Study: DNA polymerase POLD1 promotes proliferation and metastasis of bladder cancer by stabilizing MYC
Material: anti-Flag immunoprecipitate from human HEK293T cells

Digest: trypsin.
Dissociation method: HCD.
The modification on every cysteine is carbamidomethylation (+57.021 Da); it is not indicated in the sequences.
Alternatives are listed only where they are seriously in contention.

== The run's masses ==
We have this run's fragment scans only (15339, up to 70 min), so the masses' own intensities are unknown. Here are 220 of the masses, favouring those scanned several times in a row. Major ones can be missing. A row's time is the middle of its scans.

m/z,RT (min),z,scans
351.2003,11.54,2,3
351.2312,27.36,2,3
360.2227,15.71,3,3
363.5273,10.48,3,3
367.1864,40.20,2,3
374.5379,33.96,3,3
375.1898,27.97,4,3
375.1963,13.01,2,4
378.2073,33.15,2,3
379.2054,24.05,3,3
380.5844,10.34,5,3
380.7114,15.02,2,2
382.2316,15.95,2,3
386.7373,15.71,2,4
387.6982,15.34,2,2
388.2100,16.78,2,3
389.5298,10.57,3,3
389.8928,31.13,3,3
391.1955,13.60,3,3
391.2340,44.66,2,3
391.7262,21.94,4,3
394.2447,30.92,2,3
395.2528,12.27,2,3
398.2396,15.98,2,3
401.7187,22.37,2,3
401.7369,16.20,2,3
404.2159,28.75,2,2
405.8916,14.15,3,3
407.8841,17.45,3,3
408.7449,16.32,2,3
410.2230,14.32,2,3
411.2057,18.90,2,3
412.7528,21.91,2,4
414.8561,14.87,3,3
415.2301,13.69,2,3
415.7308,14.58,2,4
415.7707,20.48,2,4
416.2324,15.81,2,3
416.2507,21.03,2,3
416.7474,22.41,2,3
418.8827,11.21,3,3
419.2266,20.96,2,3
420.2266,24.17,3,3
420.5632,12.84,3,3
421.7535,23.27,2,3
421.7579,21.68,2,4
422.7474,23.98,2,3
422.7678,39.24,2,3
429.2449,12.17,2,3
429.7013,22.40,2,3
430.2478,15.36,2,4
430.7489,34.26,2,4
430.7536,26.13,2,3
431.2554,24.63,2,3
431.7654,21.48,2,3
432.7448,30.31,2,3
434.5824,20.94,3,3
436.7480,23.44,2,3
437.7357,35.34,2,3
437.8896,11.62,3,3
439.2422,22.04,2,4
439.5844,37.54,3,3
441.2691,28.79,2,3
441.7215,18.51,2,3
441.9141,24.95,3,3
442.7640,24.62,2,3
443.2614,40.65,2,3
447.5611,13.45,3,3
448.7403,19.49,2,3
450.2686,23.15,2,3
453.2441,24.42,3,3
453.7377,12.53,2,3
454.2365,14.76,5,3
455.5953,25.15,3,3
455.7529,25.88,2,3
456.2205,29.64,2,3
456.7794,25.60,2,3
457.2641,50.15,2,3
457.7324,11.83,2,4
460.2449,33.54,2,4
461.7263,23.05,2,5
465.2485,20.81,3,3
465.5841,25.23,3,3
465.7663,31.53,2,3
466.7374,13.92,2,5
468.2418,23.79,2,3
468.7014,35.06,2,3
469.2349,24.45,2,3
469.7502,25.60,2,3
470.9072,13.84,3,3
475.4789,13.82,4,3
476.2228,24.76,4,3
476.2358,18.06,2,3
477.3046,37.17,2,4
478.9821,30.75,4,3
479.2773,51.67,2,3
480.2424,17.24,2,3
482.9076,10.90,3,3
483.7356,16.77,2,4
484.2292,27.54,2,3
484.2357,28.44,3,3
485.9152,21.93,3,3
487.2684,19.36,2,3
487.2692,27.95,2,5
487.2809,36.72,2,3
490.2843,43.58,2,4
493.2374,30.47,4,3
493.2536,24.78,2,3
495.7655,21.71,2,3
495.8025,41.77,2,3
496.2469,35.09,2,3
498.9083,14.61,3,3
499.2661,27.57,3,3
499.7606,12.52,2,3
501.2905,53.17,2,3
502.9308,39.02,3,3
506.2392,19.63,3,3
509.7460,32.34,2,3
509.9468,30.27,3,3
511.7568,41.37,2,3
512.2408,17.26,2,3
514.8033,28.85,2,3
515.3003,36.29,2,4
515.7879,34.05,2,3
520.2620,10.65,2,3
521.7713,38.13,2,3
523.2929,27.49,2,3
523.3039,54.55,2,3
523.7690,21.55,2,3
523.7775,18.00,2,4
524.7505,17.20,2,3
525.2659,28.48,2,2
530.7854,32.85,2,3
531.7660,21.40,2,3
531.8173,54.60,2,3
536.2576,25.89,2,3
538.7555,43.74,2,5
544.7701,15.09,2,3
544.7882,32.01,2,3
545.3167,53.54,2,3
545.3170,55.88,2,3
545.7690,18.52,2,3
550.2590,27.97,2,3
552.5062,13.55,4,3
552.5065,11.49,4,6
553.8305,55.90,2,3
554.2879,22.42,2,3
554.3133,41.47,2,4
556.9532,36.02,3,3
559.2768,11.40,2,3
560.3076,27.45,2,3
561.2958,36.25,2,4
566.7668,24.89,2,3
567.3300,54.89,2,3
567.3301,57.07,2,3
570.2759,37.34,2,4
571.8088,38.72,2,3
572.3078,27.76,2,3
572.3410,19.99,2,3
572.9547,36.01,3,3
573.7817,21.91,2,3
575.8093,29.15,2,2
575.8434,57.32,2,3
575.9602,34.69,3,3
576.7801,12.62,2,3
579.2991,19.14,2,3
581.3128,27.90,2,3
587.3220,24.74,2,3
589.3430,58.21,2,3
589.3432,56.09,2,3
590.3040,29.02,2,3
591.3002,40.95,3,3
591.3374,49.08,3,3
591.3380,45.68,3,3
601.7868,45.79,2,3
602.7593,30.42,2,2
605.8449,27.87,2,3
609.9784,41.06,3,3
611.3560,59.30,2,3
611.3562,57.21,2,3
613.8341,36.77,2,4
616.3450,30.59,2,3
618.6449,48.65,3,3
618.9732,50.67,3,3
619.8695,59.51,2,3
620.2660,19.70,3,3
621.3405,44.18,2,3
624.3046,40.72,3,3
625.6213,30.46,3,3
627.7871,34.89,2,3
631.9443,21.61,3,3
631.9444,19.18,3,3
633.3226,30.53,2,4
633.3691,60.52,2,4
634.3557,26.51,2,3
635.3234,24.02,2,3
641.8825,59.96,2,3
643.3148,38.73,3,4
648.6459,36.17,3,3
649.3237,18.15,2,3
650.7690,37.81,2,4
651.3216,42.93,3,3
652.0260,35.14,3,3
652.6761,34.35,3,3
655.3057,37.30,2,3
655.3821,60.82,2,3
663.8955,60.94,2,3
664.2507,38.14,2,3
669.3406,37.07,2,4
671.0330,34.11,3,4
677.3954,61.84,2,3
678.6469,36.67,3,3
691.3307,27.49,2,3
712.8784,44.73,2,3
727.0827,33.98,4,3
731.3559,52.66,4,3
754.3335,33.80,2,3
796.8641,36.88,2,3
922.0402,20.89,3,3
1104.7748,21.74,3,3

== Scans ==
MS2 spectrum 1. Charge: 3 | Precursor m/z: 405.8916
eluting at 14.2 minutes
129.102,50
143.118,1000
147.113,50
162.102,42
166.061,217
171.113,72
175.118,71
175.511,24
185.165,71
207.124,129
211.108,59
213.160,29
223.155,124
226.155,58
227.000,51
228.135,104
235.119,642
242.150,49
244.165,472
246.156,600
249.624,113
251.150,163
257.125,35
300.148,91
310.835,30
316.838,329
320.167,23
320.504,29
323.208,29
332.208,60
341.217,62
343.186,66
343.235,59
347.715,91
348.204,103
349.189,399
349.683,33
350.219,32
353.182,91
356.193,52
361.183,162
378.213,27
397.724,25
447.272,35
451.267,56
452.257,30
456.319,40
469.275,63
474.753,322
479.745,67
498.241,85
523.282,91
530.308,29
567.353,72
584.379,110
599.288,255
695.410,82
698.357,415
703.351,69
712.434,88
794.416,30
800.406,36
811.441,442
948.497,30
Annotated peaks: 175.118 (y1 +R) | 246.156 (y2 +A) | 361.183 (y3 +D) | 498.241 (y4 +H) | 249.624 (y4++) | 599.288 (y5 +T) | 300.148 (y5++) | 698.357 (y6 +V) | 349.683 (y6++) | 811.441 (y7 +L) | 948.497 (y8 +H) | 474.753 (y8++) | 316.838 (y8+++) | 523.282 (y9++ +P) | 349.189 (y9+++) | 171.113 (b2 +GI) | 794.416 (y7-NH3) | 143.118 (a2) | 185.165 (int LV-CO) | 207.124 (int PH-CO) | 213.160 (int LV) | 223.155 (int HL-CO) | 235.119 (int PH) | 251.150 (int HL) | 348.204 (int IPH) | 350.219 (int HLV) | 447.272 (int PHLV) | 451.267 (int HLVT)
Candidates, best first:
1) GIPHLVTHDAR (confidence 99%)

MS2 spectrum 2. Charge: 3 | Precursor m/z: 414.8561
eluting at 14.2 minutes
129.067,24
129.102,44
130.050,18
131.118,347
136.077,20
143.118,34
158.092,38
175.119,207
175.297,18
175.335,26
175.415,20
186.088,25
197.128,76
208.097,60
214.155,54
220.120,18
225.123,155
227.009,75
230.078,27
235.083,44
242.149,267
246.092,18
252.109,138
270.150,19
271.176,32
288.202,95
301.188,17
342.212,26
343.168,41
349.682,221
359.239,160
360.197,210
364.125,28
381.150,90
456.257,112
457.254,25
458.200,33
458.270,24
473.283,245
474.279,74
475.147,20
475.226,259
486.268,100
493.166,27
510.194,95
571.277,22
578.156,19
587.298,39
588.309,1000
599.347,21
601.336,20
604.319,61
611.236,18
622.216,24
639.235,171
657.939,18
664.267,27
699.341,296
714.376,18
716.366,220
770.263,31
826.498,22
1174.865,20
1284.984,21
Annotated peaks: 175.119 (y1 +R) | 288.202 (y2 +L) | 359.239 (y3 +A) | 473.283 (y4 +N) | 604.319 (y5 +M) | 252.109 (b2 +NH) | 381.150 (b3 +E) | 510.194 (b4 +E) | 639.235 (b5 +E) | 158.092 (y1-NH3) | 271.176 (y2-NH3) | 342.212 (y3-NH3) | 456.257 (y4-NH3) | 587.298 (y5-NH3) | 235.083 (b2-NH3) | 364.125 (b3-NH3) | 493.166 (b4-NH3) | 622.216 (b5-NH3) | 611.236 (a5)
Candidates, best first:
1) NHEEEMNALR (confidence 99%)

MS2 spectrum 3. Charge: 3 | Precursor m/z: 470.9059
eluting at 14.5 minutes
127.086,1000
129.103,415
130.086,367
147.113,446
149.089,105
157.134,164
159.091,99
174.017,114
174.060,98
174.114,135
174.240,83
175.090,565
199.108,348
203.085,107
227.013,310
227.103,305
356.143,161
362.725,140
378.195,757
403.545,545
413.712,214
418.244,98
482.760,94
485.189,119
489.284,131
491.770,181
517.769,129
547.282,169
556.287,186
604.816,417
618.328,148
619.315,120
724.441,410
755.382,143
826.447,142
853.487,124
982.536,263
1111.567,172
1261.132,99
Annotated peaks: 147.113 (y1 +K) | 724.441 (y7) | 362.725 (y7++) | 853.487 (y8 +E) | 982.536 (y9 +E) | 491.770 (y9++) | 1111.567 (y10 +E) | 556.287 (y10++) | 604.816 (y11++ +P) | 403.545 (y11+++) | 203.085 (b2 +AM) | 129.103 (y1-H2O) | 130.086 (y1-NH3) | 418.244 (y8-H2O++) | 482.760 (y9-H2O++) | 547.282 (y10-H2O++) | 175.090 (a2) | 356.143 (int PEE) | 485.189 (int PEEE)
Candidates, best first:
1) AMPEEEPVRGPAK (confidence 99%)

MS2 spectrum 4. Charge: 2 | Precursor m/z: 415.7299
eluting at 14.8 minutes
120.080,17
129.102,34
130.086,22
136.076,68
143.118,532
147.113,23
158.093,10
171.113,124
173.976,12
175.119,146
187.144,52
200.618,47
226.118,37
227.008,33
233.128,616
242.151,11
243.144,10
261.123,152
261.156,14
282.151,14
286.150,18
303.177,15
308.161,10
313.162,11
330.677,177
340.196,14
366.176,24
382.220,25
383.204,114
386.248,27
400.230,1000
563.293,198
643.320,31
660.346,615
Annotated peaks: 175.119 (y1 +R) | 303.177 (y2 +Q) | 400.230 (y3 +P) | 563.293 (y4 +Y) | 282.151 (y4++) | 660.346 (y5 +P) | 330.677 (y5++) | 171.113 (b2 +AV) | 158.093 (y1-NH3) | 286.150 (y2-NH3) | 382.220 (y3-H2O) | 383.204 (y3-NH3) | 643.320 (y5-NH3) | 143.118 (a2) | 226.118 (int PQ) | 233.128 (int PY-CO) | 261.123 (int PY) | 136.076 (imm Y)
Candidates, best first:
1) AVPYPQR (confidence 95%)

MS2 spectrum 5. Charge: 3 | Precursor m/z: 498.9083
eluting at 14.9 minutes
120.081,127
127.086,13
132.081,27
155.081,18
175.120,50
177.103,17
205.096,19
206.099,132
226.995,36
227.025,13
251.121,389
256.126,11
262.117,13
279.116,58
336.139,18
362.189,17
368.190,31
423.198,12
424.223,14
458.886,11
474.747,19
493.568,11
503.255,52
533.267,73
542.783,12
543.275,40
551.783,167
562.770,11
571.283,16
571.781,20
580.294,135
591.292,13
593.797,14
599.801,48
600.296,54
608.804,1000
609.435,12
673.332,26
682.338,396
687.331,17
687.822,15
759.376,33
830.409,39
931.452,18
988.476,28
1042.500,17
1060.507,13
Annotated peaks: 175.120 (y1 +R) | 533.267 (y5) | 424.223 (y8++ +ASR) | 474.747 (y9++ +T) | 503.255 (y10++ +G) | 551.783 (y11++ +P) | 580.294 (y12++ +G) | 608.804 (y13++ +G) | 682.338 (y14++ +F) | 279.116 (b2 +MF) | 336.139 (b3 +G) | 759.376 (y7-NH3) | 830.409 (y8-NH3) | 931.452 (y9-NH3) | 988.476 (y10-NH3) | 542.783 (y11-H2O++) | 543.275 (y11-NH3++) | 571.283 (y12-H2O++) | 571.781 (y12-NH3++) | 599.801 (y13-H2O++) | 600.296 (y13-NH3++) | 673.332 (y14-H2O++) | 251.121 (a2) | 127.086 (int GP-CO) | 155.081 (int GP) | 177.103 (int FG-CO) | 205.096 (int FG) | 256.126 (int PGT) | 262.117 (int FGG) | 120.081 (imm F)
Candidates, best first:
1) MFGGPGTASRPSSSR (confidence 99%)

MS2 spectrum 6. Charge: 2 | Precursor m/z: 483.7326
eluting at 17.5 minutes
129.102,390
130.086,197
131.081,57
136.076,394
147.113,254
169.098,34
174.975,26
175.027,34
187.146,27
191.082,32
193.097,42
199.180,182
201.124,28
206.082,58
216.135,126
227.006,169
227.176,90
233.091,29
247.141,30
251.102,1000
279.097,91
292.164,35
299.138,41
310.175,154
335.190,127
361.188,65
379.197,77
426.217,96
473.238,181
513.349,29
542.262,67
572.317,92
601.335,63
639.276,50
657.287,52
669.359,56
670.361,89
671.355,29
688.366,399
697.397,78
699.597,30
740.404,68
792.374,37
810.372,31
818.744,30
Annotated peaks: 147.113 (y1 +K) | 310.175 (y2 +Y) | 473.238 (y3 +Y) | 601.335 (y4 +K) | 688.366 (y5 +S) | 426.217 (y6++ +Y) | 279.097 (b2 +DY) | 657.287 (b5 +SKY) | 129.102 (y1-H2O) | 130.086 (y1-NH3) | 292.164 (y2-H2O) | 670.361 (y5-H2O) | 639.276 (b5-H2O) | 251.102 (a2) | 216.135 (int SK) | 361.188 (int YSK-H2O) | 379.197 (int YSK) | 542.262 (int YSKY) | 136.076 (imm Y)
Candidates, best first:
1) DYSKYYK (confidence 99%)

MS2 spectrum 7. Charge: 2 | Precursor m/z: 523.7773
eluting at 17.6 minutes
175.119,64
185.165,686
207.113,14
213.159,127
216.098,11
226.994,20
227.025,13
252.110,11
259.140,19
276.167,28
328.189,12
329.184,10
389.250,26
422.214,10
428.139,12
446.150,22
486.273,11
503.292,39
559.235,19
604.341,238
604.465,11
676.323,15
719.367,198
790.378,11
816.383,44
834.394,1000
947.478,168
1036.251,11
Annotated peaks: 175.119 (y1 +R) | 276.167 (y2 +T) | 389.250 (y3 +I) | 503.292 (y4 +N) | 604.341 (y5 +T) | 719.367 (y6 +D) | 834.394 (y7 +D) | 947.478 (y8 +I) | 213.159 (b2 +VI) | 328.189 (b3 +D) | 259.140 (y2-NH3) | 816.383 (y7-H2O) | 185.165 (a2) | 216.098 (int TN) | 329.184 (int TNI) | 446.150 (int DDTN)
Candidates, best first:
1) VIDDTNITR (confidence 99%)

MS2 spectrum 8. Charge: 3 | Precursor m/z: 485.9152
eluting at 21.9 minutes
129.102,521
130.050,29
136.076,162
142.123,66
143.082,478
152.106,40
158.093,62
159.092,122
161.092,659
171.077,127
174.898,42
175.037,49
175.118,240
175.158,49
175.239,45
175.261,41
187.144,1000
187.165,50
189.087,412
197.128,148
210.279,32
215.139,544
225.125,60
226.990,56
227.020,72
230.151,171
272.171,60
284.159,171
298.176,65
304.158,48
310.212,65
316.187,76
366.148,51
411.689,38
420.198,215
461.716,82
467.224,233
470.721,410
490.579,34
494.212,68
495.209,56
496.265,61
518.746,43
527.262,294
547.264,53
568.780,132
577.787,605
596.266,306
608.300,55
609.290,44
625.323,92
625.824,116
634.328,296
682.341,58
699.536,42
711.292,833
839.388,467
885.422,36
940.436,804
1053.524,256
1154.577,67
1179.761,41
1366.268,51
Annotated peaks: 175.118 (y1 +R) | 304.158 (y2 +E) | 467.224 (y3 +Y) | 596.266 (y4 +E) | 711.292 (y5 +D) | 839.388 (y6 +K) | 420.198 (y6++) | 940.436 (y7 +T) | 470.721 (y7++) | 1053.524 (y8 +L) | 527.262 (y8++) | 1154.577 (y9 +T) | 577.787 (y9++) | 634.328 (y10++ +L) | 189.087 (b2 +ST) | 158.093 (y1-NH3) | 411.689 (y6-NH3++) | 461.716 (y7-H2O++) | 518.746 (y8-NH3++) | 568.780 (y9-H2O++) | 625.323 (y10-H2O++) | 171.077 (b2-H2O) | 284.159 (b3-H2O) | 161.092 (a2) | 187.144 (int TL-CO) | 197.128 (int TL-H2O) | 215.139 (int TL) | 230.151 (int TK) | 298.176 (int TLT-H2O) | 316.187 (int TLT) | 136.076 (imm Y) | 625.824 (y10-H2O++ isotope)
Candidates, best first:
1) STLTLTKDEYER (confidence 99%)

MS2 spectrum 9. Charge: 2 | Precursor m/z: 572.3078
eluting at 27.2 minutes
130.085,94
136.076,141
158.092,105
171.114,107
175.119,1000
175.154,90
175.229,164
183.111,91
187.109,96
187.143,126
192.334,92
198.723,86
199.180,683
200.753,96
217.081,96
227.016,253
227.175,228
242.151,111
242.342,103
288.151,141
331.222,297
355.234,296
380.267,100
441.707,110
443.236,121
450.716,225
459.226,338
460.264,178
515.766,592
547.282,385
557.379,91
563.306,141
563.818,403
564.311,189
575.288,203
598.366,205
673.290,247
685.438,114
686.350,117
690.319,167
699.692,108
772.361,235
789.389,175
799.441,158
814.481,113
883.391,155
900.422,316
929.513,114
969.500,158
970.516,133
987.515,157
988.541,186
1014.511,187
Annotated peaks: 175.119 (y1 +R) | 331.222 (y2 +R) | 460.264 (y3 +E) | 575.288 (y4 +D) | 288.151 (y4++) | 690.319 (y5 +D) | 789.389 (y6 +V) | 459.226 (y7++ +Q) | 515.766 (y8++ +L) | 227.175 (b2 +LL) | 355.234 (b3 +Q) | 969.500 (b8) | 158.092 (y1-NH3) | 443.236 (y3-NH3) | 673.290 (y5-NH3) | 772.361 (y6-NH3) | 900.422 (y7-NH3) | 450.716 (y7-NH3++) | 199.180 (a2) | 563.306 (precursor-H2O++) | 242.151 (int LQ)
Candidates, best first:
1) LLQVDDERR (confidence 99%)

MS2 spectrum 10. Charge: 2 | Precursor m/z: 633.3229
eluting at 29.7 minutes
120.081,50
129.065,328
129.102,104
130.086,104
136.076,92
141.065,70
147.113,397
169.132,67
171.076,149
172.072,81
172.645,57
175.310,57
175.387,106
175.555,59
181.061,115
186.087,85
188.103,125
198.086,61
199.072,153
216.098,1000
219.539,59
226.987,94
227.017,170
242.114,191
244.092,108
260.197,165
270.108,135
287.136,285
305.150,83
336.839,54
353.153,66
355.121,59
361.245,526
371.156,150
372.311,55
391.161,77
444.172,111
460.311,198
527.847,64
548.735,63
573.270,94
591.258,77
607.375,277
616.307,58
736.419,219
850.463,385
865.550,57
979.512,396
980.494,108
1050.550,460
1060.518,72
Annotated peaks: 147.113 (y1 +K) | 260.197 (y2 +I) | 361.245 (y3 +T) | 460.311 (y4 +V) | 607.375 (y5 +F) | 736.419 (y6 +E) | 850.463 (y7 +N) | 979.512 (y8 +E) | 1050.550 (y9 +A) | 216.098 (b2 +TN) | 287.136 (b3 +A) | 129.102 (y1-H2O) | 130.086 (y1-NH3) | 198.086 (b2-H2O) | 199.072 (b2-NH3) | 270.108 (b3-NH3) | 188.103 (a2) | 186.087 (int NA) | 244.092 (int EN) | 391.161 (int NEF) | 444.172 (int AENE) | 120.081 (imm F)
Candidates, best first:
1) TNAENEFVTIK (confidence 99%)

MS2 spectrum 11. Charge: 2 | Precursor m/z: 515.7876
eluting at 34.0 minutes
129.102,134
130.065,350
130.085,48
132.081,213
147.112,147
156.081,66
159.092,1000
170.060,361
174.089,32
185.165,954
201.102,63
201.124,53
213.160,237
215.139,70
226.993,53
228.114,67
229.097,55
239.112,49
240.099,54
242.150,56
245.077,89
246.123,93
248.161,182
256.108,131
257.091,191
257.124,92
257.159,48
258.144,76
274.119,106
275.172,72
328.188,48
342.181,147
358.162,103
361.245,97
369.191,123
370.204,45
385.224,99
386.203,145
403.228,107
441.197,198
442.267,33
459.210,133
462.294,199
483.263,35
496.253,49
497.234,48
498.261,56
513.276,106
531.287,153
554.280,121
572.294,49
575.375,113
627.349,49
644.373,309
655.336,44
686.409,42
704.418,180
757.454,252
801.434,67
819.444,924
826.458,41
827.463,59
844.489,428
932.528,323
Annotated peaks: 147.112 (y1 +K) | 275.172 (y2 +Q) | 403.228 (y3 +Q) | 531.287 (y4 +Q) | 644.373 (y5 +L) | 757.454 (y6 +L) | 844.489 (y7 +S) | 274.119 (b2 +WS) | 129.102 (y1-H2O) | 130.085 (y1-NH3) | 257.159 (y2-H2O) | 258.144 (y2-NH3) | 386.203 (y3-NH3) | 513.276 (y4-H2O) | 627.349 (y5-NH3) | 827.463 (y7-NH3) | 256.108 (b2-H2O) | 369.191 (b3-H2O) | 246.123 (a2) | 442.267 (int SLLQ) | 159.092 (imm W)
Candidates, best first:
1) WSLLQQQK (confidence 99%)

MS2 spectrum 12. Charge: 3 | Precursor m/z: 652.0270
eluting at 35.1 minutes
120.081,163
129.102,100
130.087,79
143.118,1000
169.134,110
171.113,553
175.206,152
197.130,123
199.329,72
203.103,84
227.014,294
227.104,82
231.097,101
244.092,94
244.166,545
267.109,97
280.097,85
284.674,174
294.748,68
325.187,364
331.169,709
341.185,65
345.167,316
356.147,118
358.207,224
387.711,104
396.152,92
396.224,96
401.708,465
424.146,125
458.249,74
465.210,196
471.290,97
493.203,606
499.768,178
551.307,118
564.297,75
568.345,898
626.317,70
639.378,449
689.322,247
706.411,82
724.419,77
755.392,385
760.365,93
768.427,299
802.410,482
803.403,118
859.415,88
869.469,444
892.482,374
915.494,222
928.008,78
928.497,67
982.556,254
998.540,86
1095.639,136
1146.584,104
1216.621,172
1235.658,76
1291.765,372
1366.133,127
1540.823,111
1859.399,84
Annotated peaks: 244.166 (y2 +PK) | 358.207 (y3 +N) | 471.290 (y4 +L) | 568.345 (y5 +P) | 284.674 (y5++) | 639.378 (y6 +A) | 768.427 (y7 +E) | 869.469 (y8 +T) | 982.556 (y9 +L) | 1095.639 (y10 +L) | 1291.765 (y12 +PV) | 892.482 (y16++) | 928.008 (y17++ +A) | 171.113 (b2 +VA) | 760.365 (b7) | 859.415 (b8 +V) | 129.102 (y1-H2O) | 130.087 (y1-NH3) | 341.185 (y3-NH3) | 706.411 (y13-NH3++) | 1540.823 (y14-NH3) | 143.118 (a2) | 169.134 (int PV-CO) | 197.130 (int PV) | 203.103 (int TE-CO) | 227.104 (int PE) | 231.097 (int TE) | 267.109 (int EH) | 325.187 (int PLN) | 356.147 (int PEE) | 396.152 (int EEH) | 396.224 (int APLN) | 493.203 (int PEEH) | 689.322 (int PEEHPV)
Candidates, best first:
1) VAPEEHPVLLTEAPLNPK (confidence 99%)

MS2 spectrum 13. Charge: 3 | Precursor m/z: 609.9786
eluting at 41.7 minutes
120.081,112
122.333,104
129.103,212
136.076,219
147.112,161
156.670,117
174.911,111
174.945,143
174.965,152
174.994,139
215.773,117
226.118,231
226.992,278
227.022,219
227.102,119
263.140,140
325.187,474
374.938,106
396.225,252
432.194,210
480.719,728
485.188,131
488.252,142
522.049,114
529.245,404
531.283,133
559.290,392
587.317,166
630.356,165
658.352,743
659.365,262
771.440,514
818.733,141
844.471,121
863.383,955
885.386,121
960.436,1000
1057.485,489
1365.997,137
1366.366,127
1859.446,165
Annotated peaks: 147.112 (y1 +K) | 863.383 (y7) | 432.194 (y7++) | 960.436 (y8 +P) | 480.719 (y8++) | 1057.485 (y9 +P) | 529.245 (y9++) | 396.225 (b4) | 559.290 (b5 +Y) | 658.352 (b6 +V) | 771.440 (b7 +L) | 129.103 (y1-H2O) | 226.118 (int PQ) | 227.102 (int PE) | 263.140 (int VY) | 325.187 (int PQV) | 485.188 (int PEEE) | 488.252 (int PQVY) | 587.317 (int PQVYV) | 136.076 (imm Y)
Candidates, best first:
1) APQVYVLPPPEEEMTK (confidence 90%)

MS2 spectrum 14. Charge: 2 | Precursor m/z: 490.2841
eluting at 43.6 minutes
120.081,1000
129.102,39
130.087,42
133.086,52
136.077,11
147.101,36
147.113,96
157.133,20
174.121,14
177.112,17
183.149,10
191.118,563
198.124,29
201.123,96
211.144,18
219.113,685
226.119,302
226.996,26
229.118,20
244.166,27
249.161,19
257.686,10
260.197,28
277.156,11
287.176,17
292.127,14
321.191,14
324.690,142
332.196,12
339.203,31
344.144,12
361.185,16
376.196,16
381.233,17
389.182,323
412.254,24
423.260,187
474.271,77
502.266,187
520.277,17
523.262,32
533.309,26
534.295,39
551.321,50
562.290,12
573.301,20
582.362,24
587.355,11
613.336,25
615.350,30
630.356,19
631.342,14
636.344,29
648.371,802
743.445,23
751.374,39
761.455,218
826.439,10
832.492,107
Annotated peaks: 147.113 (y1 +K) | 260.197 (y2 +L) | 423.260 (y3 +Y) | 551.321 (y4 +Q) | 648.371 (y5 +P) | 324.690 (y5++) | 761.455 (y6 +L) | 381.233 (y6++) | 832.492 (y7 +A) | 219.113 (b2 +FA) | 332.196 (b3 +L) | 129.102 (y1-H2O) | 130.087 (y1-NH3) | 533.309 (y4-H2O) | 534.295 (y4-NH3) | 631.342 (y5-NH3) | 191.118 (a2) | 183.149 (int LP-CO) | 198.124 (int PQ-CO) | 211.144 (int LP) | 226.119 (int PQ) | 249.161 (int YL-CO) | 277.156 (int YL) | 292.127 (int QY) | 339.203 (int LPQ) | 389.182 (int PQY) | 502.266 (int LPQY) | 120.081 (imm F) | 136.077 (imm Y)
Candidates, best first:
1) FALPQYLK (confidence 99%)

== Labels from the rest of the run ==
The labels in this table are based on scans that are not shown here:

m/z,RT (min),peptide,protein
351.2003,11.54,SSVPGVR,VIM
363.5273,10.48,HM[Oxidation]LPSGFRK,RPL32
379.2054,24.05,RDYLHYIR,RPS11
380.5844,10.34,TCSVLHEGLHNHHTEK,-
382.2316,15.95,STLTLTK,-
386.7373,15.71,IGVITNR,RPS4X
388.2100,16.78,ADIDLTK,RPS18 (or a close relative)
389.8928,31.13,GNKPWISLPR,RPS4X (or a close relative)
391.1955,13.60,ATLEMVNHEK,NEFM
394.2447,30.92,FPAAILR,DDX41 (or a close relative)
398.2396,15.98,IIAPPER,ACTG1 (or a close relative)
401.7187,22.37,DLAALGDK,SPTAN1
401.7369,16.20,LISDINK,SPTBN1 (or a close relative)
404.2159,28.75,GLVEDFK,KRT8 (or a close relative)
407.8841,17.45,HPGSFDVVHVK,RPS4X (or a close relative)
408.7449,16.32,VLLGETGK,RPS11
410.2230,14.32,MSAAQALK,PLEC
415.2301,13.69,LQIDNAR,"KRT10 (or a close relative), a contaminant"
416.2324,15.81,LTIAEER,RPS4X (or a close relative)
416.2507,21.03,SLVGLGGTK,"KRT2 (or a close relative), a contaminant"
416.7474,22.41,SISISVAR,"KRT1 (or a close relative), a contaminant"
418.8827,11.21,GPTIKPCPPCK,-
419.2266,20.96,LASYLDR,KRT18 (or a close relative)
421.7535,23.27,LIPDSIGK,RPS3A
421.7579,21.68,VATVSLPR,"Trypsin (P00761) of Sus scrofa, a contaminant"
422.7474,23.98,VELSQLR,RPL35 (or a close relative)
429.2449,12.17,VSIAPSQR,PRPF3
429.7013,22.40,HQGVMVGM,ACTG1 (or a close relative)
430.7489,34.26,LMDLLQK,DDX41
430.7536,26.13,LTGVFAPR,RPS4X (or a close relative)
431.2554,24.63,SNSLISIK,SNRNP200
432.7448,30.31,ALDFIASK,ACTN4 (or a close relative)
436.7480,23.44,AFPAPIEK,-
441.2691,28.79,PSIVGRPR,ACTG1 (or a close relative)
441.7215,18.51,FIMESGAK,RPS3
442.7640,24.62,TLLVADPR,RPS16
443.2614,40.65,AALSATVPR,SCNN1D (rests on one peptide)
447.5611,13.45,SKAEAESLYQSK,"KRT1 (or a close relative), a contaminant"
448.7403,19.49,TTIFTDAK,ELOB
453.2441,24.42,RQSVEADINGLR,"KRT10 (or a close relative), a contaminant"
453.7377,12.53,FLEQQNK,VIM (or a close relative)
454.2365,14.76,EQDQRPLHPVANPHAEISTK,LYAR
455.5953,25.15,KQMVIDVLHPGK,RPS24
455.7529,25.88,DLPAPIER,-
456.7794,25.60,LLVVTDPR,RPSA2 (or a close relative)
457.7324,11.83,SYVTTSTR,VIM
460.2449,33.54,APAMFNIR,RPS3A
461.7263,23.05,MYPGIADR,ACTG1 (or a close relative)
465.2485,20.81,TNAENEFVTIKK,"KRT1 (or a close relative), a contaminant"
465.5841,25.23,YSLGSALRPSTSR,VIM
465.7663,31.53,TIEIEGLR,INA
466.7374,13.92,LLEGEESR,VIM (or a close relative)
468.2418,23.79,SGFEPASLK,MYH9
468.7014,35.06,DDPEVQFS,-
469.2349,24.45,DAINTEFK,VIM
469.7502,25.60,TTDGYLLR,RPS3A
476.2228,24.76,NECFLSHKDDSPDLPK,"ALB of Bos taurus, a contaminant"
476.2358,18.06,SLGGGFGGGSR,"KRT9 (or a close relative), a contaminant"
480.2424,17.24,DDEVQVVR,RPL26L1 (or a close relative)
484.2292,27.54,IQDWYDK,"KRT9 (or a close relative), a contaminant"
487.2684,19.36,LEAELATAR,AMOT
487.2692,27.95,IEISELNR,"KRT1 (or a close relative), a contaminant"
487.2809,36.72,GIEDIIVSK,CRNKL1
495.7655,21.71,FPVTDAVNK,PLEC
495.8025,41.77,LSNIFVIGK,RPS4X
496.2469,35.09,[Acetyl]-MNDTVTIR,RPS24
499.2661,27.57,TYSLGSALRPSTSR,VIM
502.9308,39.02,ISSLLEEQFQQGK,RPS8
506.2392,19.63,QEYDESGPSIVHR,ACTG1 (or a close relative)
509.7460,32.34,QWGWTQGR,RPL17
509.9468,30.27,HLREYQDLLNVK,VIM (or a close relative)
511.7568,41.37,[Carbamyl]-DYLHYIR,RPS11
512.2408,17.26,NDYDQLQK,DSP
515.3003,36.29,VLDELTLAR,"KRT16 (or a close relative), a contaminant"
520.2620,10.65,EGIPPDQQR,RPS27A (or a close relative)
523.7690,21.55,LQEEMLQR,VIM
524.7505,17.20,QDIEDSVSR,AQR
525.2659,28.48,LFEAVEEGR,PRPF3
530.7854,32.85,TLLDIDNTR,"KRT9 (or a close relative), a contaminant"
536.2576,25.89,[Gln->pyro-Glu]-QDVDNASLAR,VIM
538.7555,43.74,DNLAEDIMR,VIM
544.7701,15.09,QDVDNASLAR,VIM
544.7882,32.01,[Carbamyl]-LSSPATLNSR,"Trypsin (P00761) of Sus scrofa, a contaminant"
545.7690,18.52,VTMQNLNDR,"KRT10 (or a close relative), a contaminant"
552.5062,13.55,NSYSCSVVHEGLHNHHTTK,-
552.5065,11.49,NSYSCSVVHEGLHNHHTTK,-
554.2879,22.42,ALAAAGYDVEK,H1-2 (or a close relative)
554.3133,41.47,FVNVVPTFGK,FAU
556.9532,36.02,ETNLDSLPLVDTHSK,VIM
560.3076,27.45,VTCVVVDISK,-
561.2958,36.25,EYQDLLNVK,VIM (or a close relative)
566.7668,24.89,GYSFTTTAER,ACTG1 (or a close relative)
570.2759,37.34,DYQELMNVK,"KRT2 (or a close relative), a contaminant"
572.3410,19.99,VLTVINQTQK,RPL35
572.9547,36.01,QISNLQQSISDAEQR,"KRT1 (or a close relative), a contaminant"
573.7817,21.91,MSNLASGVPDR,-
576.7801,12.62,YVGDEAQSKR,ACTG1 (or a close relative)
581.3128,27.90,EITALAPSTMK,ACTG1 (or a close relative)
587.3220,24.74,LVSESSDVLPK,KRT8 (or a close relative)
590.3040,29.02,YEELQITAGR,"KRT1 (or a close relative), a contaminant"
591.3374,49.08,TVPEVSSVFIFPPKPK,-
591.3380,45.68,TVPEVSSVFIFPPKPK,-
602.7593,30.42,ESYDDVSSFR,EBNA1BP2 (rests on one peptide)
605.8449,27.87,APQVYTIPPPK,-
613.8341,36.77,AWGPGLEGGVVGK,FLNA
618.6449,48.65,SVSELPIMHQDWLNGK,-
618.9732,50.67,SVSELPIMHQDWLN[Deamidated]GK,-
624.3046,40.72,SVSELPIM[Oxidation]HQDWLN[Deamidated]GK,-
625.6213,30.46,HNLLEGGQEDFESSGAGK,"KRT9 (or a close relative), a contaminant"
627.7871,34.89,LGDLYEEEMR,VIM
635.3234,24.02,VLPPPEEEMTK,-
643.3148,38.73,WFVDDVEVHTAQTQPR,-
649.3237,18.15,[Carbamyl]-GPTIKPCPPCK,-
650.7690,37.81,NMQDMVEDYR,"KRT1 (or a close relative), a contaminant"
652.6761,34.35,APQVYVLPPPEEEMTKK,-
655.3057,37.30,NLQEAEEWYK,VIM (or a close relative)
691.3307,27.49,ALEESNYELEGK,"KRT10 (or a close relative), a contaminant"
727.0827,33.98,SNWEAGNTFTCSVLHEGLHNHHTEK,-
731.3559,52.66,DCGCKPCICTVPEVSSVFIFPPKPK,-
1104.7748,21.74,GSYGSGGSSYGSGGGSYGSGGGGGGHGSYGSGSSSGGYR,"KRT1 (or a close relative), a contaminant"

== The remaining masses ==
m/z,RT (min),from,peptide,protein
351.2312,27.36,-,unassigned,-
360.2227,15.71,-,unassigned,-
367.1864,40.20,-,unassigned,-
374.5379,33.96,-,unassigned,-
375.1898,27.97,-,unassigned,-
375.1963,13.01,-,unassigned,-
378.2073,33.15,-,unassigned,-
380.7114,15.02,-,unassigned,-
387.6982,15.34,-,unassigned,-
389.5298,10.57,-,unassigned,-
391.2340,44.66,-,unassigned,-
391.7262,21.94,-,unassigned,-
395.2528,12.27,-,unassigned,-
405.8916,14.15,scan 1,GIPHLVTHDAR,RPS4X (or a close relative)
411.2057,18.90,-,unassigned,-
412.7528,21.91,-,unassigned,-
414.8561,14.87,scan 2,NHEEEMNALR,"KRT14 (or a close relative), a contaminant"
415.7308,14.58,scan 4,AVPYPQR,"CSN2 of Bos taurus, a contaminant"
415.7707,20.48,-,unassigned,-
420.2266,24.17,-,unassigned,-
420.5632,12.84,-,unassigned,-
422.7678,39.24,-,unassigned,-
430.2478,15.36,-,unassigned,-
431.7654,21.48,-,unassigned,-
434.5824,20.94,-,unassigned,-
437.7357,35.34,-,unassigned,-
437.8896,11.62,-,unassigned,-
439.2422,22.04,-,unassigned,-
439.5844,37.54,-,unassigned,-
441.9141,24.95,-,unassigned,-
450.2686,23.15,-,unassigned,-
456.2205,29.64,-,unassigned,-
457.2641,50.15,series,"probably an ethoxylated polymer, one of a series 44.026 Da apart in neutral mass",-
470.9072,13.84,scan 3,AMPEEEPVRGPAK,DDX27
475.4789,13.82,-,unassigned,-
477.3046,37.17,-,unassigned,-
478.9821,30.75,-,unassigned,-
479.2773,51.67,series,"probably an ethoxylated polymer, one of a series 44.026 Da apart in neutral mass",-
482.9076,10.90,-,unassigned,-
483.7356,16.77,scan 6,DYSKYYK,"KRT10 (or a close relative), a contaminant"
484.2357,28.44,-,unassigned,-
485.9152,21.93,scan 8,STLTLTKDEYER,-
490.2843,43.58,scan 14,FALPQYLK,"CSN1S2 of Bos taurus, a contaminant"
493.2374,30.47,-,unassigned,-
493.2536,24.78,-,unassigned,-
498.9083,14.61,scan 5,MFGGPGTASRPSSSR,VIM
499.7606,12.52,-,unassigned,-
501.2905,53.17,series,"probably an ethoxylated polymer, one of a series 44.026 Da apart in neutral mass",-
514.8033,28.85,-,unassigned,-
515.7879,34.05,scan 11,WSLLQQQK,KRT8 (or a close relative)
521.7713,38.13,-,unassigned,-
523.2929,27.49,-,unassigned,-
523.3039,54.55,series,"probably an ethoxylated polymer, one of a series 44.026 Da apart in neutral mass",-
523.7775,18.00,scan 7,VIDDTNITR,KRT18 (or a close relative)
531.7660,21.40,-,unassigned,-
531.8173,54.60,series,"probably an ethoxylated polymer, one of a series 44.026 Da apart in neutral mass",-
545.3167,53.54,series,"probably an ethoxylated polymer, one of a series 44.026 Da apart in neutral mass",-
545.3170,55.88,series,"probably an ethoxylated polymer, one of a series 44.026 Da apart in neutral mass",-
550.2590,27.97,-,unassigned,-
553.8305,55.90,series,"probably an ethoxylated polymer, one of a series 44.026 Da apart in neutral mass",-
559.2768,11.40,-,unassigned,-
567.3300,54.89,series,"probably an ethoxylated polymer, one of a series 44.026 Da apart in neutral mass",-
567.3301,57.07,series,"probably an ethoxylated polymer, one of a series 44.026 Da apart in neutral mass",-
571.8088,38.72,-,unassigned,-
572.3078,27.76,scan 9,LLQVDDERR,MYH9
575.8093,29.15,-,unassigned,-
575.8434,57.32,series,"probably an ethoxylated polymer, one of a series 44.026 Da apart in neutral mass",-
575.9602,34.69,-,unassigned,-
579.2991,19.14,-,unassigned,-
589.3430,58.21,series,"probably an ethoxylated polymer, one of a series 44.026 Da apart in neutral mass",-
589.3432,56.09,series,"probably an ethoxylated polymer, one of a series 44.026 Da apart in neutral mass",-
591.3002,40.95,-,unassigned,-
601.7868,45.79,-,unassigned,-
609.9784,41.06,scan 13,APQVYVLPPPEEEMTK,-
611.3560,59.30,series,"probably an ethoxylated polymer, one of a series 44.026 Da apart in neutral mass",-
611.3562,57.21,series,"probably an ethoxylated polymer, one of a series 44.026 Da apart in neutral mass",-
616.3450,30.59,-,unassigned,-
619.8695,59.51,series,"probably an ethoxylated polymer, one of a series 44.026 Da apart in neutral mass",-
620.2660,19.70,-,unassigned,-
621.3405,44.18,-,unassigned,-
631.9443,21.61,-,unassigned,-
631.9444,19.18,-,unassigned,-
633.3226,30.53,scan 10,TNAENEFVTIK,"KRT1 (or a close relative), a contaminant"
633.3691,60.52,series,"probably an ethoxylated polymer, one of a series 44.026 Da apart in neutral mass",-
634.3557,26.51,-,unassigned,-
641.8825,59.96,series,"probably an ethoxylated polymer, one of a series 44.026 Da apart in neutral mass",-
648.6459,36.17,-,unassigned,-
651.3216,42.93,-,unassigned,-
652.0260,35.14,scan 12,VAPEEHPVLLTEAPLNPK,ACTG1 (or a close relative)
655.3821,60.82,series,"probably an ethoxylated polymer, one of a series 44.026 Da apart in neutral mass",-
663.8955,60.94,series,"probably an ethoxylated polymer, one of a series 44.026 Da apart in neutral mass",-
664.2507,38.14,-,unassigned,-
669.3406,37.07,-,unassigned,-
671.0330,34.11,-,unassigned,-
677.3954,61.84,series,"probably an ethoxylated polymer, one of a series 44.026 Da apart in neutral mass",-
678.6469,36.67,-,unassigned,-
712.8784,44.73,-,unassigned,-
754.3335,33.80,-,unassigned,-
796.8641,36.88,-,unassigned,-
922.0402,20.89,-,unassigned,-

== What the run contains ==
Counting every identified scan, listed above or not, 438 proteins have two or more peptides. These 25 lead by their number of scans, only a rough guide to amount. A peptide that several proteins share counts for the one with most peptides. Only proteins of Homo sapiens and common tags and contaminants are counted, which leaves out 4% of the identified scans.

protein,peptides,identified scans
"Vimentin (VIM, P08670)",100,234
"Plectin (PLEC, Q15149)",194,220
"Keratin, type II cytoskeletal 1 (KRT1, P04264), a common contaminant",72,150
"Actin, cytoplasmic 2 (ACTG1, P63261) (or a close relative)",52,120
"Spectrin alpha chain, non-erythrocytic 1 (SPTAN1, Q13813)",105,112
"Keratin, type I cytoskeletal 10 (KRT10, P13645), a common contaminant",57,112
"Desmoplakin (DSP, P15924)",87,94
"Myosin-9 (MYH9, P35579)",80,93
"Keratin, type II cytoskeletal 2 epidermal (KRT2, P35908), a common contaminant",50,81
"Keratin, type I cytoskeletal 9 (KRT9, P35527), a common contaminant",38,81
"Spectrin beta chain, non-erythrocytic 1 (SPTBN1, Q01082)",75,78
"Albumin (ALB, P02769, Bos taurus), a common contaminant",50,69
"Myosin-10 (MYH10, P35580)",55,61
"Small ribosomal subunit protein eS1 (RPS3A, P61247)",29,53
"Keratin, type II cytoskeletal 8 (KRT8, P05787)",31,50
"Alpha-actinin-4 (ACTN4, O43707)",39,49
"Small ribosomal subunit protein eS4, X isoform (RPS4X, P62701)",20,41
"Keratin, type II cytoskeletal 5 (KRT5, P13647), a common contaminant",29,40
"Keratin, type I cytoskeletal 18 (KRT18, P05783)",29,40
"Probable ATP-dependent RNA helicase DDX41 (DDX41, Q9UJV9)",30,37
"Pre-mRNA-processing-splicing factor 8 (PRPF8, Q6P2Q9)",33,36
"Cell growth-regulating nucleolar protein (LYAR, Q9NX58)",26,35
"Large ribosomal subunit protein uL23 (RPL23A, P62750)",14,33
"Small ribosomal subunit protein uS17 (RPS11, P62280)",19,30
"Keratin, type I cytoskeletal 16 (KRT16, P08779), a common contaminant",26,28